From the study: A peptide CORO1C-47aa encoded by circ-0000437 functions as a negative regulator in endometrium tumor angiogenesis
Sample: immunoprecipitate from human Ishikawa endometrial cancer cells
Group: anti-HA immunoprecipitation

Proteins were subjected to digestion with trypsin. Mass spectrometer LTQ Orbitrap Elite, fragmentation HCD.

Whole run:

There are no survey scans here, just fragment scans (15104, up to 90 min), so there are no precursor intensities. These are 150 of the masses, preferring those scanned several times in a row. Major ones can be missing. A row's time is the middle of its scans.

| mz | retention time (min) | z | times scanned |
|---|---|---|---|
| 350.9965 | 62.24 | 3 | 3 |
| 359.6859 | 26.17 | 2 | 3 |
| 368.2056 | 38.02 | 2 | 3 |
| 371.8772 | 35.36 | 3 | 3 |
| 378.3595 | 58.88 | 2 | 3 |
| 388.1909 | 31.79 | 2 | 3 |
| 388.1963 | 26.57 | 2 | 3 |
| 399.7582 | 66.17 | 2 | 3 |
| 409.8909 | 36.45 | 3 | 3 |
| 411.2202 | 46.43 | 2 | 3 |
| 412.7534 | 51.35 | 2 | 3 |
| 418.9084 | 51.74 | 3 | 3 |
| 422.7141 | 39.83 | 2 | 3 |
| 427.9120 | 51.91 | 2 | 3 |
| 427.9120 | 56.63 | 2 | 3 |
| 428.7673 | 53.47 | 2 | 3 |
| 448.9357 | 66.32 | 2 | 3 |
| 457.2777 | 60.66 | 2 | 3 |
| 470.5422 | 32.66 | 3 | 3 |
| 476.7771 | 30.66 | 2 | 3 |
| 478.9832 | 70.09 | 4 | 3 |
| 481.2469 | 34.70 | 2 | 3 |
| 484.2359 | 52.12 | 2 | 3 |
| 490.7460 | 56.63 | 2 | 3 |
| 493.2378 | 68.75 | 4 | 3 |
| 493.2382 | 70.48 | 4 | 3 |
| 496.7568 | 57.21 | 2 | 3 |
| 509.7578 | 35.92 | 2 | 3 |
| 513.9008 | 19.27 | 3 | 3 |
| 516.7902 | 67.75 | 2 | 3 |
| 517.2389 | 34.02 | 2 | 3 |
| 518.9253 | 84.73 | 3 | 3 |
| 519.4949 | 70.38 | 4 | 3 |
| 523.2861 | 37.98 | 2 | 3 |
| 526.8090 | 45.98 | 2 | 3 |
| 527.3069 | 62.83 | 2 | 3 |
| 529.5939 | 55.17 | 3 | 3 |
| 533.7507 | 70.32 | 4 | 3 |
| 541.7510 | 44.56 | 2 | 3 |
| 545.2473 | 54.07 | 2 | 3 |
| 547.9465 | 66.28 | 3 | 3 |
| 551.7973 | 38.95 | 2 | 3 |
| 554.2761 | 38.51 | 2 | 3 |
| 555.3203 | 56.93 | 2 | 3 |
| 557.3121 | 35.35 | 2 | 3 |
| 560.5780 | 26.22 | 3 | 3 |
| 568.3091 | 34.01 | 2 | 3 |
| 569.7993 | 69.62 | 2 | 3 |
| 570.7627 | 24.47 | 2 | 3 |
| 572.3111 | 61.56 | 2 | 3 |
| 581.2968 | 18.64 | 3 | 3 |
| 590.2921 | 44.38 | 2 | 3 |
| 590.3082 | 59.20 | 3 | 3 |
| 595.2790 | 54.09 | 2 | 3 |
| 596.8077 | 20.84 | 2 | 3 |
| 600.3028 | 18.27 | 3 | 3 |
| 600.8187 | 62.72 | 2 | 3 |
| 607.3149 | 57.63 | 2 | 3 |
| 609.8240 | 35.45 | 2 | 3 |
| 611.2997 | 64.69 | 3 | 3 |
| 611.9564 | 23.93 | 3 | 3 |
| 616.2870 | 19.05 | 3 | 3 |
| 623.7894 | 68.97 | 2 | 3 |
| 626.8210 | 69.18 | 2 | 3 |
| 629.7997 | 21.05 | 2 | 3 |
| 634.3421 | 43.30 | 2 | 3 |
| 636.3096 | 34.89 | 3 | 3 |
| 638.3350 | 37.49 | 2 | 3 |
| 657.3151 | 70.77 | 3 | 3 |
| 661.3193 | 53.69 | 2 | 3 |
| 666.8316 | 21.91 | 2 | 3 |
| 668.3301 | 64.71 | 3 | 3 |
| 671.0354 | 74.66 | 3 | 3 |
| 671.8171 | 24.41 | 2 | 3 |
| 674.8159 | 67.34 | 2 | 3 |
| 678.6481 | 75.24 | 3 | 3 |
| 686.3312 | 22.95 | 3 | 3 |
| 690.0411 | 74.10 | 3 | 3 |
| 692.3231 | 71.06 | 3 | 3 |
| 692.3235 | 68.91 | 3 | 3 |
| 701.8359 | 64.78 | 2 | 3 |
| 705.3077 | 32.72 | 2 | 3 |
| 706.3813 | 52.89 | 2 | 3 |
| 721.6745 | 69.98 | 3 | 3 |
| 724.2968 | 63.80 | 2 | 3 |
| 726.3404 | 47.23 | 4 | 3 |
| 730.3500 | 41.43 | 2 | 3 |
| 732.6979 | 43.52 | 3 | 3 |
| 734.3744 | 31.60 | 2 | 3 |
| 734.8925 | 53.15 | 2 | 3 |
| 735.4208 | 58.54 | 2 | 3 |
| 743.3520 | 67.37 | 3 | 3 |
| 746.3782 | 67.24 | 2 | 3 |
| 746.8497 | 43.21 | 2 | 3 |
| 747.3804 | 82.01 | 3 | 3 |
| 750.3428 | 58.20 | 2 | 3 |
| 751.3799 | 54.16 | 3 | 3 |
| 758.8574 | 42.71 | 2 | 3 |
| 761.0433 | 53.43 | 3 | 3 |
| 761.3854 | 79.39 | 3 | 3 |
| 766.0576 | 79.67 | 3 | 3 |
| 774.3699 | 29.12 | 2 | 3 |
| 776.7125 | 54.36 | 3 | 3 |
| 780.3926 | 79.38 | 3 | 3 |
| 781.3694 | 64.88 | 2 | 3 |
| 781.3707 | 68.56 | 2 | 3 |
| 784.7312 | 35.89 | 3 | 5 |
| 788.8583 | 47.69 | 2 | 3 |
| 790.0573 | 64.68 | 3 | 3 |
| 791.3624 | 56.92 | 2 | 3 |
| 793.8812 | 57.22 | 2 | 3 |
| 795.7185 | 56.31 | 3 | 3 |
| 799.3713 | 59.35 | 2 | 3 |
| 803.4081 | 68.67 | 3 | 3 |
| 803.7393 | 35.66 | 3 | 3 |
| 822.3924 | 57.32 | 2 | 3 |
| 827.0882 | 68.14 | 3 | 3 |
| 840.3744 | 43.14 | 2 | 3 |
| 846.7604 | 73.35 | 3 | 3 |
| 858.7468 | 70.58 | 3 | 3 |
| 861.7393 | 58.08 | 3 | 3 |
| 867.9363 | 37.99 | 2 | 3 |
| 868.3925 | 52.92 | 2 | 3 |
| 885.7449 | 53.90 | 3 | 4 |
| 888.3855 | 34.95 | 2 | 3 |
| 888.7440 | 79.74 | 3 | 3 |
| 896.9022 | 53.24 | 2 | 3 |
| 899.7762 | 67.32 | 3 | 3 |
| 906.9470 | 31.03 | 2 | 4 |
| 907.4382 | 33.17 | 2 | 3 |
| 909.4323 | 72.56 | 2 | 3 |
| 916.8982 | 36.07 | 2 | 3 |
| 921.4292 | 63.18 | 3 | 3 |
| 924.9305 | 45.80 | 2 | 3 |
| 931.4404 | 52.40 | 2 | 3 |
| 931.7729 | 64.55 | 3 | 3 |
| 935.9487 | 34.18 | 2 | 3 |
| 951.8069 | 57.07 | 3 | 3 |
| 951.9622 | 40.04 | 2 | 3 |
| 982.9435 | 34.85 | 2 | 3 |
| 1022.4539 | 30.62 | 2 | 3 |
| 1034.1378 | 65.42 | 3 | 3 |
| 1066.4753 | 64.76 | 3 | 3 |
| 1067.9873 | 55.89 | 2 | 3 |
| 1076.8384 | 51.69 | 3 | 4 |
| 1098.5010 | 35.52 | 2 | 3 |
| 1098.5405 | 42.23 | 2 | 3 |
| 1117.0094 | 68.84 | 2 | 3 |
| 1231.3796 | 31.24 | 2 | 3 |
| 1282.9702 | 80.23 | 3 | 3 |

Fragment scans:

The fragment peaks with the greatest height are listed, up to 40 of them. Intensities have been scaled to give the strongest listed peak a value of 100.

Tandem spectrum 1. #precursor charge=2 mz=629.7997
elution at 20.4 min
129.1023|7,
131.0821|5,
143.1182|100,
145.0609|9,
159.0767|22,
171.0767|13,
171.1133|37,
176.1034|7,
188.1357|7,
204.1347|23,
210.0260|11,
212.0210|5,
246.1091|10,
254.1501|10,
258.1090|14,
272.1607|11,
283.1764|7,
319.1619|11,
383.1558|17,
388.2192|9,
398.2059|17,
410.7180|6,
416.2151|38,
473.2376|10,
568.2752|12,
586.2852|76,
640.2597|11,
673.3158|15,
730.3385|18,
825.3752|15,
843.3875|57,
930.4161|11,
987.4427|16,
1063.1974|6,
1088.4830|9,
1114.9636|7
Candidates:
#1 GLTGSP[Oxidation]GSP[Oxidation]GPDGK (favoured, 75%)
From: Collagen alpha-1(I) chain (COL1A1, P02452), if the peptide is right
What each peak is: 129.10 (y1-H2O), 131.08 (int(TG-CO)), 143.12 (a2), 145.06 (int(GS)), 159.08 (int(TG)), 171.08 (int(P[Oxidation]G)), 171.11 (b2), 204.13 (y2), 246.11 (int(TGS)), 254.15 (b3-H2O), 258.11 (int(GSP[Oxidation])), 272.16 (b3), 319.16 (y3), 383.16 (int(P[Oxidation]GPD)), 388.22 (a5), 398.21 (b5-H2O), 416.22 (b5), 473.24 (y5), 568.28 (b7-H2O), 586.29 (b7), 673.32 (b8), 730.34 (y8), 825.38 (b10-H2O), 843.39 (b10), 930.42 (y10), 987.44 (y11), 1088.48 (y12)

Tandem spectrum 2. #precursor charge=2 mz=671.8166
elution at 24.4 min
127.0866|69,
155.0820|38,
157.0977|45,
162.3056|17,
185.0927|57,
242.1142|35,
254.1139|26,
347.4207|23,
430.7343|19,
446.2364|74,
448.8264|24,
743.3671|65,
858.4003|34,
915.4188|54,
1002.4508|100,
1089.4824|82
Candidates:
#1 VGPSSGDAPEPSSR (secure, 99%)
From: Leucine zipper protein 1 (LUZP1, Q86V48)
What each peak is: 127.09 (int(GP-CO)), 155.08 (int(GP)), 157.10 (b2), 185.09 (int(PS)), 242.11 (int(GPS)), 446.24 (y4), 743.37 (y7), 858.40 (y8), 915.42 (y9), 1002.45 (y10), 1089.48 (y11)

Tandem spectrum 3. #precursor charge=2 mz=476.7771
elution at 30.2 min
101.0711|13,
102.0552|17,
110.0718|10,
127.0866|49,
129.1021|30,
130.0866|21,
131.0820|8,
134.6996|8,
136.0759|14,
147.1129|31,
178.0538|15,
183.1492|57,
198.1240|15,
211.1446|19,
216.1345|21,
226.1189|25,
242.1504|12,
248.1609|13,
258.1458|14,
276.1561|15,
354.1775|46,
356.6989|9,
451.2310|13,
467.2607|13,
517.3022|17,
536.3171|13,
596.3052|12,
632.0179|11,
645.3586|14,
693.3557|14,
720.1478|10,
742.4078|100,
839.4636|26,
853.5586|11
Candidates:
#1 LPPQQIEK (secure, 99%)
From: F-actin-capping protein subunit beta (CAPZB, P47756)
What each peak is: 101.07 (immonium Q), 102.06 (immonium E), 129.10 (y1-H2O), 130.09 (y1-NH3), 147.11 (y1), 183.15 (a2), 198.12 (int(PQ-CO)), 211.14 (b2), 226.12 (int(PQ)), 242.15 (int(QI)), 258.15 (y2-H2O), 276.16 (y2), 354.18 (int(PQQ)), 451.23 (int(PPQQ)), 467.26 (int(PQQI)), 517.30 (y4), 596.31 (int(PQQIE)), 645.36 (y5), 693.36 (int(PPQQIE)), 742.41 (y6), 839.46 (y7)

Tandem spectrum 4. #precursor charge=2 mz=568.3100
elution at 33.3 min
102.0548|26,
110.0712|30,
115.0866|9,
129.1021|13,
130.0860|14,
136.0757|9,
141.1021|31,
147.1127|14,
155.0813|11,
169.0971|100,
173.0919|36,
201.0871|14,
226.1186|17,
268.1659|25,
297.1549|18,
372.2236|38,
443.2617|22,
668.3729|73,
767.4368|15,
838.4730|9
Candidates:
#1 AEPAVPQAPQK (secure, 99%)
From: Myosin light chain 6B (MYL6B, P14649)
What each peak is: 102.05 (immonium E), 129.10 (y1-H2O), 130.09 (y1-NH3), 141.10 (int(PA-CO)), 147.11 (y1), 169.10 (int(PA)), 173.09 (a2), 201.09 (b2), 226.12 (int(PQ)), 268.17 (int(PAV)), 297.15 (int(PQA)), 372.22 (y3), 443.26 (y4), 668.37 (y6), 767.44 (y7), 838.47 (y8)

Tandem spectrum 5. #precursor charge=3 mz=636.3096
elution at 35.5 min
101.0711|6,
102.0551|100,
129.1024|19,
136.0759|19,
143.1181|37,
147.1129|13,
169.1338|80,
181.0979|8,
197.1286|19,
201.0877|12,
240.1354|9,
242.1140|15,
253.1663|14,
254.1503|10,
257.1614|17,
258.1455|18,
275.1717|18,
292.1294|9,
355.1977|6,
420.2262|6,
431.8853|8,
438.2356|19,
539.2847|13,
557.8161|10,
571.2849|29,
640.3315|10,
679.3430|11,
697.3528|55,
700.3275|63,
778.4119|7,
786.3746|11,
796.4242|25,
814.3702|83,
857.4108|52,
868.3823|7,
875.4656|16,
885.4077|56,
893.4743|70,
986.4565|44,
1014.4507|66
Candidates:
#1 [Carbamidomethyl]-LREDENAEPVGTTYQK (outside chance, 35%)
#2 LRE[Carbamidomethyl]DENAEPVGTTYQK (outside chance, 20%)
#3 LRED[Carbamidomethyl]ENAEPVGTTYQK (outside chance, 15%)
The fragments leave the site open.
From: Drebrin (DBN1, Q16643), if the peptide is right
What each peak is, assuming the first: 101.07 (immonium Q), 102.06 (immonium E), 129.10 (y1-H2O), 136.08 (immonium Y), 143.12 (a1), 147.11 (y1), 169.13 (int(PV-CO)), 197.13 (int(PV)), 201.09 (int(AE)), 254.15 (int(PVG)), 257.16 (y2-H2O), 258.15 (y2-NH3), 275.17 (y2), 292.13 (int(YQ)), 355.20 (int(PVGT)), 420.23 (y3-H2O), 438.24 (y3), 539.28 (y4), 571.28 (b4), 640.33 (y5), 679.34 (y6-H2O), 697.35 (y6), 700.33 (b5), 778.41 (y7-H2O), 786.37 (a6), 796.42 (y7), 814.37 (b6), 857.41 (a7), 868.38 (b7-NH3), 875.47 (y8-H2O), 885.41 (b7), 893.47 (y8), 986.46 (a8), 1014.45 (b8)

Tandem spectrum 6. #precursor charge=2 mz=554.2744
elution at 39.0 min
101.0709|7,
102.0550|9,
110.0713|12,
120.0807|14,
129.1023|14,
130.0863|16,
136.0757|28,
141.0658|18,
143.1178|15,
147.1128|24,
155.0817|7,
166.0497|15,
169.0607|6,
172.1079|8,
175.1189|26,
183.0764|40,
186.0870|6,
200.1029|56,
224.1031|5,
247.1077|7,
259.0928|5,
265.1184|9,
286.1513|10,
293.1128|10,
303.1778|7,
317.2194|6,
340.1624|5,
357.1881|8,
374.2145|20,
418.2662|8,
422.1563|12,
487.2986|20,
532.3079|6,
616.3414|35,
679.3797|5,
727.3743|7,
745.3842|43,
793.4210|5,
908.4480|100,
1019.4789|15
Candidates:
#1 AQYEEIAQR (secure, 99%)
From: Keratin, type II cytoskeletal 2 epidermal (KRT2, P35908) (or a close relative), a common contaminant
What each peak is: 101.07 (immonium Q), 102.06 (immonium E), 136.08 (immonium Y), 172.11 (a2), 175.12 (y1), 183.08 (b2-NH3), 200.10 (b2), 259.09 (int(EE)), 265.12 (int(YE-CO)), 286.15 (y2-NH3), 293.11 (int(YE)), 303.18 (y2), 357.19 (y3-NH3), 374.21 (y3), 422.16 (int(YEE)), 487.30 (y4), 616.34 (y5), 727.37 (y6-H2O), 745.38 (y6), 908.45 (y7), 1019.48 (y8-NH3)

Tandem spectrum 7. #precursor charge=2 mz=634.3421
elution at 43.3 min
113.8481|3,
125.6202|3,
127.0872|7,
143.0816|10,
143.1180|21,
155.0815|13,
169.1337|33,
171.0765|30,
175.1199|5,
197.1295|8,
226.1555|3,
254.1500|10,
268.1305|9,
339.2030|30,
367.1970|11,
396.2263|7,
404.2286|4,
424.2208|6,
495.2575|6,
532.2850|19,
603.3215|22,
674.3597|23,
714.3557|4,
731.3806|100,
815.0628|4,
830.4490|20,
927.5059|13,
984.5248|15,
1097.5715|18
Candidates:
#1 GIP[Oxidation]GPVGAAGATGAR (probable, 90%)
From: Collagen alpha-2(I) chain (COL1A2, P08123)
What each peak is: 127.09 (int(GP-CO)), 143.08 (int(AA)), 143.12 (a2), 155.08 (int(GP)), 169.13 (int(PV-CO)), 171.08 (int(P[Oxidation]G)), 175.12 (y1), 197.13 (int(PV)), 254.15 (int(GPV)), 268.13 (int(P[Oxidation]GP)), 367.20 (int(P[Oxidation]GPV)), 396.23 (int(PVGAA)), 404.23 (y4), 424.22 (int(P[Oxidation]GPVG)), 495.26 (int(P[Oxidation]GPVGA)), 532.29 (y6), 603.32 (y7), 674.36 (y8), 714.36 (y9-NH3), 731.38 (y9), 830.45 (y10), 927.51 (y11), 984.52 (y12), 1097.57 (y13)

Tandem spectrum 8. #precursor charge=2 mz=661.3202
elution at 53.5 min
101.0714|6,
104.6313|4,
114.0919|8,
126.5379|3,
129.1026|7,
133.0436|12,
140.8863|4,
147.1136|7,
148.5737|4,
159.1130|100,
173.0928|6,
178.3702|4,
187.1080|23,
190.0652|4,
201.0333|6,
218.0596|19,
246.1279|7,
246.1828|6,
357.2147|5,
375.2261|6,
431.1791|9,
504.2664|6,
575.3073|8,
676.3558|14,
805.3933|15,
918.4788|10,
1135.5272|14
Candidates:
#1 SVGC[Carbamidomethyl]LETAEEVK (secure, 99%)
From: Myosin-9 (MYH9, P35579)
What each peak is: 129.10 (y1-H2O), 133.04 (immonium C(cam)), 147.11 (y1), 159.11 (a2), 173.09 (int(TA)), 187.11 (b2), 190.07 (int(GC[Carbamidomethyl]-CO)), 218.06 (int(GC[Carbamidomethyl])), 246.18 (y2), 357.21 (y3-H2O), 375.23 (y3), 431.18 (int(ETAE)), 504.27 (y4), 575.31 (y5), 676.36 (y6), 805.39 (y7), 918.48 (y8), 1135.53 (y10)

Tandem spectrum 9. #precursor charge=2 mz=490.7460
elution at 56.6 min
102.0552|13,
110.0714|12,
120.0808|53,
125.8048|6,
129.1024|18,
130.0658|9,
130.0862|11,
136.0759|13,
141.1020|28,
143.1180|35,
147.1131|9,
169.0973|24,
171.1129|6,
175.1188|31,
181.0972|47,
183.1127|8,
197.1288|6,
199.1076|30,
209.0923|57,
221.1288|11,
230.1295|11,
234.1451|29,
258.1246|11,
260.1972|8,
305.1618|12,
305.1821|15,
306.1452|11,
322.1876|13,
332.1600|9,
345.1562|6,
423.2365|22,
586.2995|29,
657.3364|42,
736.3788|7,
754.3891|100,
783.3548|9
Candidates:
#1 EPPAYTFR (secure, 99%)
From: Prolyl 3-hydroxylase 1 (P3H1, Q32P28) (or a close relative)
What each peak is: 102.06 (a1), 120.08 (immonium F), 136.08 (immonium Y), 141.10 (int(PA-CO)), 169.10 (int(PA)), 175.12 (y1), 199.11 (a2), 209.09 (b2-H2O), 305.16 (y2-NH3), 306.15 (b3-H2O), 322.19 (y2), 332.16 (int(PAY)), 423.24 (y3), 586.30 (y4), 657.34 (y5), 736.38 (y6-H2O), 754.39 (y6)

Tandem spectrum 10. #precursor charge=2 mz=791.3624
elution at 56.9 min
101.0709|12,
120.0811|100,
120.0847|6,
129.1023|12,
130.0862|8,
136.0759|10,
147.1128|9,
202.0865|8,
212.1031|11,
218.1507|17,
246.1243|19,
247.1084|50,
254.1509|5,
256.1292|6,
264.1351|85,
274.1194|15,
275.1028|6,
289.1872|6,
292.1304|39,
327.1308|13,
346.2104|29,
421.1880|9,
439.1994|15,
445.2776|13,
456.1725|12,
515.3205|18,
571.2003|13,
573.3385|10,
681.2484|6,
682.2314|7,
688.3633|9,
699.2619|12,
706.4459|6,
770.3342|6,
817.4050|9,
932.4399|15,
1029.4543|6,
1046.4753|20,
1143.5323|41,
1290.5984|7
Candidates:
#1 QYFPNDEDQVGAAK (secure, 99%)
From: Prolyl 4-hydroxylase subunit alpha-1 (P4HA1, P13674)
What each peak is: 101.07 (a1), 120.08 (immonium F), 129.10 (y1-H2O), 130.09 (y1-NH3), 136.08 (immonium Y), 147.11 (y1), 212.10 (int(PN)), 218.15 (y2), 264.14 (a2), 274.12 (b2-H2O), 275.10 (b2-NH3), 289.19 (y3), 292.13 (b2), 327.13 (int(PND)), 346.21 (y4), 421.19 (b3-H2O), 439.20 (b3), 445.28 (y5), 456.17 (int(PNDE)), 571.20 (int(PNDED)), 573.34 (y6), 688.36 (y7), 699.26 (int(PNDEDQ)), 817.41 (y8), 932.44 (y9), 1029.45 (y10-NH3), 1046.48 (y10), 1143.53 (y11), 1290.60 (y12)

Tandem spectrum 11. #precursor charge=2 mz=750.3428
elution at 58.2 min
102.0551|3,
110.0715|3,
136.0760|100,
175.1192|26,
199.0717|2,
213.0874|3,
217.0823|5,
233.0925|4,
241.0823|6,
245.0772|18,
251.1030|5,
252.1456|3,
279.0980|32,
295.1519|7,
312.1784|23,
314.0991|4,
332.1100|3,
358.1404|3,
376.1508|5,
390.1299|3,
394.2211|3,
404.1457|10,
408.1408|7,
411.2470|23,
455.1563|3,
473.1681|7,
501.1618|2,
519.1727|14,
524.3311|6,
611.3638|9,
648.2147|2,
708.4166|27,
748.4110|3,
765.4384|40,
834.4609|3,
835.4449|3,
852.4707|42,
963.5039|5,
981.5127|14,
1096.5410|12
Candidates:
#1 [Gln->pyro-Glu]-QEYDESGPSIVHR (secure, 99%)
From: Actin, cytoplasmic 1 (ACTB, P60709) (or a close relative)
What each peak is: 102.06 (immonium E), 110.07 (immonium H), 136.08 (immonium Y), 175.12 (y1), 199.07 (int(ES-H2O)), 213.09 (a2), 217.08 (int(ES)), 241.08 (b2), 245.08 (int(DE)), 251.10 (int(YD-CO)), 279.10 (int(YD)), 295.15 (y2-NH3), 312.18 (y2), 314.10 (int(DES-H2O)), 332.11 (int(DES)), 376.15 (a3), 390.13 (int(EYD-H2O)), 394.22 (y3-NH3), 404.15 (b3), 408.14 (int(EYD)), 411.25 (y3), 501.16 (b4-H2O), 519.17 (b4), 524.33 (y4), 611.36 (y5), 648.21 (b5), 708.42 (y6), 748.41 (y7-NH3), 765.44 (y7), 834.46 (y8-H2O), 835.44 (y8-NH3), 852.47 (y8), 963.50 (y9-H2O), 981.51 (y9), 1096.54 (y10)

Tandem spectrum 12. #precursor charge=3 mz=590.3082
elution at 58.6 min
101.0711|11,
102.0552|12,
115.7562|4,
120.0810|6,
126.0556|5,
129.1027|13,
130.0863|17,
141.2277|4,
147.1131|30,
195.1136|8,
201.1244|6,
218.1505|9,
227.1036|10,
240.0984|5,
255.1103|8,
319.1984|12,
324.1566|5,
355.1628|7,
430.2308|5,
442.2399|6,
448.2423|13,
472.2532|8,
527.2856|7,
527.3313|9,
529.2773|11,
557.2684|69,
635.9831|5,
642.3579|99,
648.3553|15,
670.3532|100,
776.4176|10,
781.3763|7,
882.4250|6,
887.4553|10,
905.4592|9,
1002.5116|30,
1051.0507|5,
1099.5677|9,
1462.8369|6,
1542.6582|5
Candidates:
#1 DREVGIPPEQSLETAK (secure, 99%)
From: Actin-related protein 3 (ACTR3, P61158)
What each peak is: 101.07 (immonium Q), 102.06 (immonium E), 129.10 (y1-H2O), 130.09 (y1-NH3), 147.11 (y1), 195.11 (int(PP)), 201.12 (y2-NH3), 218.15 (y2), 227.10 (int(PE)), 255.11 (b2-NH3), 319.20 (y3), 324.16 (int(PPE)), 355.16 (int(PEQ)), 430.23 (y4-H2O), 442.24 (int(REVG)), 448.24 (y4), 529.28 (a5), 557.27 (b5), 642.36 (a6), 648.36 (y6), 670.35 (b6), 776.42 (y7), 887.46 (y8-H2O), 905.46 (y8), 1002.51 (y9), 1099.57 (y10)

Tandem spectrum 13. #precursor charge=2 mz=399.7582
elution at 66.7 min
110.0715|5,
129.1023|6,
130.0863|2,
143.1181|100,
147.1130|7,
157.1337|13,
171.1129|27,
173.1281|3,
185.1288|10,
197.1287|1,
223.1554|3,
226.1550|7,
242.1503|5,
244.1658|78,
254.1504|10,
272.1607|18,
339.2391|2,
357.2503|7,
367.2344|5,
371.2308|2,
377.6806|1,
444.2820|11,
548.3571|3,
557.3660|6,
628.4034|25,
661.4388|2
Candidates:
#1 AVAISLPK (secure, 99%)
From: Serpin H1 (SERPINH1, P50454)
What each peak is: 129.10 (y1-H2O), 130.09 (y1-NH3), 143.12 (a2), 147.11 (y1), 157.13 (int(AI-CO)), 171.11 (b2), 185.13 (int(AI)), 226.16 (y2-H2O), 242.15 (b3), 244.17 (y2), 254.15 (int(AIS-H2O)), 272.16 (int(AIS)), 339.24 (y3-H2O), 357.25 (y3), 371.23 (int(VAIS)), 444.28 (y4), 557.37 (y5), 628.40 (y6)

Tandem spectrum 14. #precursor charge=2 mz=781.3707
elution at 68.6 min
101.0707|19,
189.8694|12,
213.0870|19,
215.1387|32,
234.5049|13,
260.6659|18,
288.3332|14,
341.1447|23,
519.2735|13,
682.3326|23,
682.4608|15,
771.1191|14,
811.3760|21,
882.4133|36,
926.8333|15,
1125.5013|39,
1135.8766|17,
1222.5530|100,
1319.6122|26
Candidates:
#1 ELPPDQAEYC[Carbamidomethyl]IAR (secure, 99%)
From: Alpha-actinin-4 (ACTN4, O43707) (or a close relative)
What each peak is: 101.07 (immonium Q), 213.09 (int(PD)), 215.14 (a2), 341.14 (int(PDQ)), 519.27 (y4), 682.33 (y5), 811.38 (y6), 882.41 (y7), 1125.50 (y9), 1222.55 (y10), 1319.61 (y11)

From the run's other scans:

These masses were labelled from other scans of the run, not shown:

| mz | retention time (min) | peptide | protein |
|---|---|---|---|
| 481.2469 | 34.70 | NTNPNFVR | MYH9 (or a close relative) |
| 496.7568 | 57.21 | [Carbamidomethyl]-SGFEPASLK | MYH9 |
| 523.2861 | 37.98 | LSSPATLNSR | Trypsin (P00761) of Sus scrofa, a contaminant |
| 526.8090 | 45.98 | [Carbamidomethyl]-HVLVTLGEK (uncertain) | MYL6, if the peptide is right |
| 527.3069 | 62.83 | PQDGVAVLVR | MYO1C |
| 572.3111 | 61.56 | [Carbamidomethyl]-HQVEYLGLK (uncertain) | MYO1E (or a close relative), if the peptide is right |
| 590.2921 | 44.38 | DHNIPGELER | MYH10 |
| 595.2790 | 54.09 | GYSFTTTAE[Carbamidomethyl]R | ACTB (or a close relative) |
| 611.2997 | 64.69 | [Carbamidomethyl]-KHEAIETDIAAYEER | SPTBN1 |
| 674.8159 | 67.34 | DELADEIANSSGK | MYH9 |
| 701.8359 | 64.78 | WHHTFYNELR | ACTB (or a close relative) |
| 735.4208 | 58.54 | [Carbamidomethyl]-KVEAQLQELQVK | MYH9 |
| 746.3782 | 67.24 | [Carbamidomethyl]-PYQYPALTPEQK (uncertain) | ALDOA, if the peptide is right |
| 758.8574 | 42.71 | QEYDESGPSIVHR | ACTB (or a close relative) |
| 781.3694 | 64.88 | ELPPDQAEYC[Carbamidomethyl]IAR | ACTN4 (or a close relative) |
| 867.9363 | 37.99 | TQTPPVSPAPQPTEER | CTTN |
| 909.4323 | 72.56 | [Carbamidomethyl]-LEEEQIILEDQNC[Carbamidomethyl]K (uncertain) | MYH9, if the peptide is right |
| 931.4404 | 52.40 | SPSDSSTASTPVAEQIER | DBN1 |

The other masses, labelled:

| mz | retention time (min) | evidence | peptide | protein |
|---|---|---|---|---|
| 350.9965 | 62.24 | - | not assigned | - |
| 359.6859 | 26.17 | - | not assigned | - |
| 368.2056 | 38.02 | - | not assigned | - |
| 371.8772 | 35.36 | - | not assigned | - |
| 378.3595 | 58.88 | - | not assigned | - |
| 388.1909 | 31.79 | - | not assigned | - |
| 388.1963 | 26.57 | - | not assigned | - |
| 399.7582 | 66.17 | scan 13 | AVAISLPK | SERPINH1 |
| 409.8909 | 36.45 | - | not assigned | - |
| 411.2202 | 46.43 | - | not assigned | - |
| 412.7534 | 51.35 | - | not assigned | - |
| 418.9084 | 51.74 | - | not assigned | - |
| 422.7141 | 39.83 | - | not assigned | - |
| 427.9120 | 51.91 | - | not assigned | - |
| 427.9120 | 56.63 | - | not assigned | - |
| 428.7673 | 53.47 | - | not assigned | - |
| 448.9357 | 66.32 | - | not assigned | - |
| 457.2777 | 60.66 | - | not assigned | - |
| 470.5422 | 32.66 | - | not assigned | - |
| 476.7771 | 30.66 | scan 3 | LPPQQIEK | CAPZB |
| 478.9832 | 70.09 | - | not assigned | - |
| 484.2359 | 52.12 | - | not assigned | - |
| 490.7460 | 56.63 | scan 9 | EPPAYTFR | P3H1 (or a close relative) |
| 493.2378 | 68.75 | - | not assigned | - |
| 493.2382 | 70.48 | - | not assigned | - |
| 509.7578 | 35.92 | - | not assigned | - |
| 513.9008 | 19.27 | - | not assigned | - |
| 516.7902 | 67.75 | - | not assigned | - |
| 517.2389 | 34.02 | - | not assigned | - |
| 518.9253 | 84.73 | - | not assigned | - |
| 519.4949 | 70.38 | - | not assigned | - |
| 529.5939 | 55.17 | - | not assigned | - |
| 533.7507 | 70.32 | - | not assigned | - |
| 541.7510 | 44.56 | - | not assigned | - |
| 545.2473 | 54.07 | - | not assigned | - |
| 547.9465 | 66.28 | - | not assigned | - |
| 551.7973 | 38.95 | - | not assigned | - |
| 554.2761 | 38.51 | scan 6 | AQYEEIAQR | KRT2 (or a close relative), a contaminant |
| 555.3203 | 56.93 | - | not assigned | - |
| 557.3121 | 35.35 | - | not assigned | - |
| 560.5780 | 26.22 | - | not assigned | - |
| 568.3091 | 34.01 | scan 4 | AEPAVPQAPQK | MYL6B |
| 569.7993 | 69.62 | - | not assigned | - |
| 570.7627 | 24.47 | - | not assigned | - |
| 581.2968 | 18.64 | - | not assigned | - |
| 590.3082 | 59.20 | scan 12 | DREVGIPPEQSLETAK | ACTR3 |
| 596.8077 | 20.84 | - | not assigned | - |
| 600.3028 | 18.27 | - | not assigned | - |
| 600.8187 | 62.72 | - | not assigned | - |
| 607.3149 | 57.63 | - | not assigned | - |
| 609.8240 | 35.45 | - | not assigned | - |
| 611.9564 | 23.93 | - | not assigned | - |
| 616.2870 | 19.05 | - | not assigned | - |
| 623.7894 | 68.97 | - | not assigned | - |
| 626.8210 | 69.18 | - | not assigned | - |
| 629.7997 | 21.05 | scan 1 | GLTGSP[Oxidation]GSP[Oxidation]GPDGK (uncertain) | COL1A1, if the peptide is right |
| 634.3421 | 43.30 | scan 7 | GIP[Oxidation]GPVGAAGATGAR | COL1A2 |
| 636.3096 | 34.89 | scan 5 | [Carbamidomethyl]-LREDENAEPVGTTYQK (only a guess) | DBN1, if the peptide is right |
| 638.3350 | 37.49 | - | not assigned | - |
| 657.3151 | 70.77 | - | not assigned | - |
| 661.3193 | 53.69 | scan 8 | SVGC[Carbamidomethyl]LETAEEVK | MYH9 |
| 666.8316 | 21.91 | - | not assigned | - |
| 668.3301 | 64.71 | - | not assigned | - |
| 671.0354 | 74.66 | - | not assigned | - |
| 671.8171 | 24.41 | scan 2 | VGPSSGDAPEPSSR | LUZP1 |
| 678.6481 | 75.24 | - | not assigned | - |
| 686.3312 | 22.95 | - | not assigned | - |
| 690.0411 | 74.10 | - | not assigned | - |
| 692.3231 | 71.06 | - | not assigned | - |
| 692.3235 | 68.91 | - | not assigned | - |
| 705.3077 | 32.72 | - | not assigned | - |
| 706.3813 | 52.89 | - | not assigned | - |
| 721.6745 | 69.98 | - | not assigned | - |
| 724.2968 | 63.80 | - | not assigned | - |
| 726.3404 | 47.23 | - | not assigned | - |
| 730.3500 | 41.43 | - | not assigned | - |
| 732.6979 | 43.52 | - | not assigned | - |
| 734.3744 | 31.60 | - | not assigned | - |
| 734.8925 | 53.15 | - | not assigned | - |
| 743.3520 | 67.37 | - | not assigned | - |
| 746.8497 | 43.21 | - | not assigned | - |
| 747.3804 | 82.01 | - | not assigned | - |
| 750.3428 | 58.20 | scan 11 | [Gln->pyro-Glu]-QEYDESGPSIVHR | ACTB (or a close relative) |
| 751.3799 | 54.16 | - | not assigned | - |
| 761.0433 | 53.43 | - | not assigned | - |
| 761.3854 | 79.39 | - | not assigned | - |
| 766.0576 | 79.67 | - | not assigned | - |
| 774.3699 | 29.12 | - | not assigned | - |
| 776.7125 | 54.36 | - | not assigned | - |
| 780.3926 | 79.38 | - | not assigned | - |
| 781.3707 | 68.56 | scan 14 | ELPPDQAEYC[Carbamidomethyl]IAR | ACTN4 (or a close relative) |
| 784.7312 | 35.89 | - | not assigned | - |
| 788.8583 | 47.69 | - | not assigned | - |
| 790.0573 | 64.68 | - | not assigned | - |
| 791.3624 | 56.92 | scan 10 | QYFPNDEDQVGAAK | P4HA1 |
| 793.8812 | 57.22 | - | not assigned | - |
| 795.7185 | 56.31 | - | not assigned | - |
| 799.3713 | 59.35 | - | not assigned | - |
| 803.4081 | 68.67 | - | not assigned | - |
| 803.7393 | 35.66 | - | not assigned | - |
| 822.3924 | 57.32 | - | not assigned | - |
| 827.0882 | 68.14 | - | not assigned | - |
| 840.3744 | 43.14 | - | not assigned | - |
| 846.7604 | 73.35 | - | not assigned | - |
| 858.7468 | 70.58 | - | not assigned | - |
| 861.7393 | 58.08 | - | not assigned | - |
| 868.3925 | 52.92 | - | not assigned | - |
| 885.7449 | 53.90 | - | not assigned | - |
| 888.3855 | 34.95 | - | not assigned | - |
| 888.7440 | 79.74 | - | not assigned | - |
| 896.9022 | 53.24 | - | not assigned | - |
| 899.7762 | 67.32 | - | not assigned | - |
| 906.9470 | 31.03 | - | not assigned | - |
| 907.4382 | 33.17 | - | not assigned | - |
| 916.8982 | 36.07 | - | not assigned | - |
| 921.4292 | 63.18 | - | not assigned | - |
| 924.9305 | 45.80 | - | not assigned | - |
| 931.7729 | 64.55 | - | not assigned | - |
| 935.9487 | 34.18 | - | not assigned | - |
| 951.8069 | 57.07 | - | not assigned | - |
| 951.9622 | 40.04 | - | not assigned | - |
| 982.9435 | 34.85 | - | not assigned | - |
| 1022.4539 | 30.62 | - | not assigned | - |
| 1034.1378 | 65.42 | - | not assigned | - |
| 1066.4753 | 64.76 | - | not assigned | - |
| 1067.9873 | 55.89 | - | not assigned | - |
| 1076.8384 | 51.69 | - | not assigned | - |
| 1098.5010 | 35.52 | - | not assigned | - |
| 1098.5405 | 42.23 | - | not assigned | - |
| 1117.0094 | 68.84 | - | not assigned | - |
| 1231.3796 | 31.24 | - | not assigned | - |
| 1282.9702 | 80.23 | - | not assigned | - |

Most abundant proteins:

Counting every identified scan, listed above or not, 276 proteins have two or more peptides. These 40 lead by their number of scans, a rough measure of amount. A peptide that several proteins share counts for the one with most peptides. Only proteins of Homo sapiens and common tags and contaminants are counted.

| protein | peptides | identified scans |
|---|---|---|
| Myosin-9 (MYH9, P35579) | 157 | 307 |
| Spectrin alpha chain, non-erythrocytic 1 (SPTAN1, Q13813) | 107 | 133 |
| Myosin-10 (MYH10, P35580) | 81 | 129 |
| Spectrin beta chain, non-erythrocytic 1 (SPTBN1, Q01082) | 92 | 125 |
| Actin, cytoplasmic 1 (ACTB, P60709) | 43 | 101 |
| Plectin (PLEC, Q15149) | 78 | 79 |
| Unconventional myosin-Ic (MYO1C, O00159) | 46 | 70 |
| Alpha-actinin-4 (ACTN4, O43707) | 41 | 67 |
| Supervillin (SVIL, O95425) | 54 | 65 |
| Filamin-A (FLNA, P21333) | 53 | 60 |
| Protein disulfide-isomerase (P4HB, P07237) | 29 | 55 |
| Prolyl 4-hydroxylase subunit alpha-1 (P4HA1, P13674) | 26 | 53 |
| Myosin phosphatase Rho-interacting protein (MPRIP, Q6WCQ1) | 36 | 43 |
| Keratin, type II cytoskeletal 1 (KRT1, P04264), a common contaminant | 32 | 43 |
| LIM domain only protein 7 (LMO7, Q8WWI1) | 35 | 40 |
| Drebrin (DBN1, Q16643) | 26 | 39 |
| Trypsin (P00761, Sus scrofa), a common contaminant | 14 | 37 |
| LIM domain and actin-binding protein 1 (LIMA1, Q9UHB6) | 27 | 36 |
| Ankycorbin (RAI14, Q9P0K7) | 28 | 34 |
| Src substrate cortactin (CTTN, Q14247) | 24 | 32 |
| Unconventional myosin-Ie (MYO1E, Q12965) | 24 | 28 |
| Myosin light polypeptide 6 (MYL6, P60660) | 11 | 26 |
| Leucine zipper protein 1 (LUZP1, Q86V48) | 23 | 25 |
| Keratin, type II cytoskeletal 2 epidermal (KRT2, P35908), a common contaminant | 21 | 25 |
| Actin-related protein 3 (ACTR3, P61158) | 16 | 25 |
| F-actin-capping protein subunit beta (CAPZB, P47756) | 16 | 25 |
| Serpin H1 (SERPINH1, P50454) | 15 | 25 |
| Unconventional myosin-VI (MYO6, Q9UM54) | 22 | 24 |
| Sciellin (SCEL, O95171) | 22 | 24 |
| Pyruvate kinase PKM (PKM, P14618) | 19 | 24 |
| Protein phosphatase 1 regulatory subunit 12A (PPP1R12A, O14974) | 20 | 23 |
| Calmodulin-1 (CALM1, P0DP23) | 14 | 23 |
| Ladinin-1 (LAD1, O00515) | 19 | 22 |
| Tropomyosin alpha-4 chain (TPM4, P67936) | 15 | 22 |
| Neurabin-2 (PPP1R9B, Q96SB3) | 20 | 21 |
| Stress-70 protein, mitochondrial (HSPA9, P38646) | 17 | 21 |
| Keratin, type I cytoskeletal 10 (KRT10, P13645), a common contaminant | 17 | 21 |
| F-actin-capping protein subunit alpha-2 (CAPZA2, P47755) | 16 | 21 |
| Glyceraldehyde-3-phosphate dehydrogenase (GAPDH, P04406) | 15 | 21 |
| Tropomodulin-3 (TMOD3, Q9NYL9) | 15 | 21 |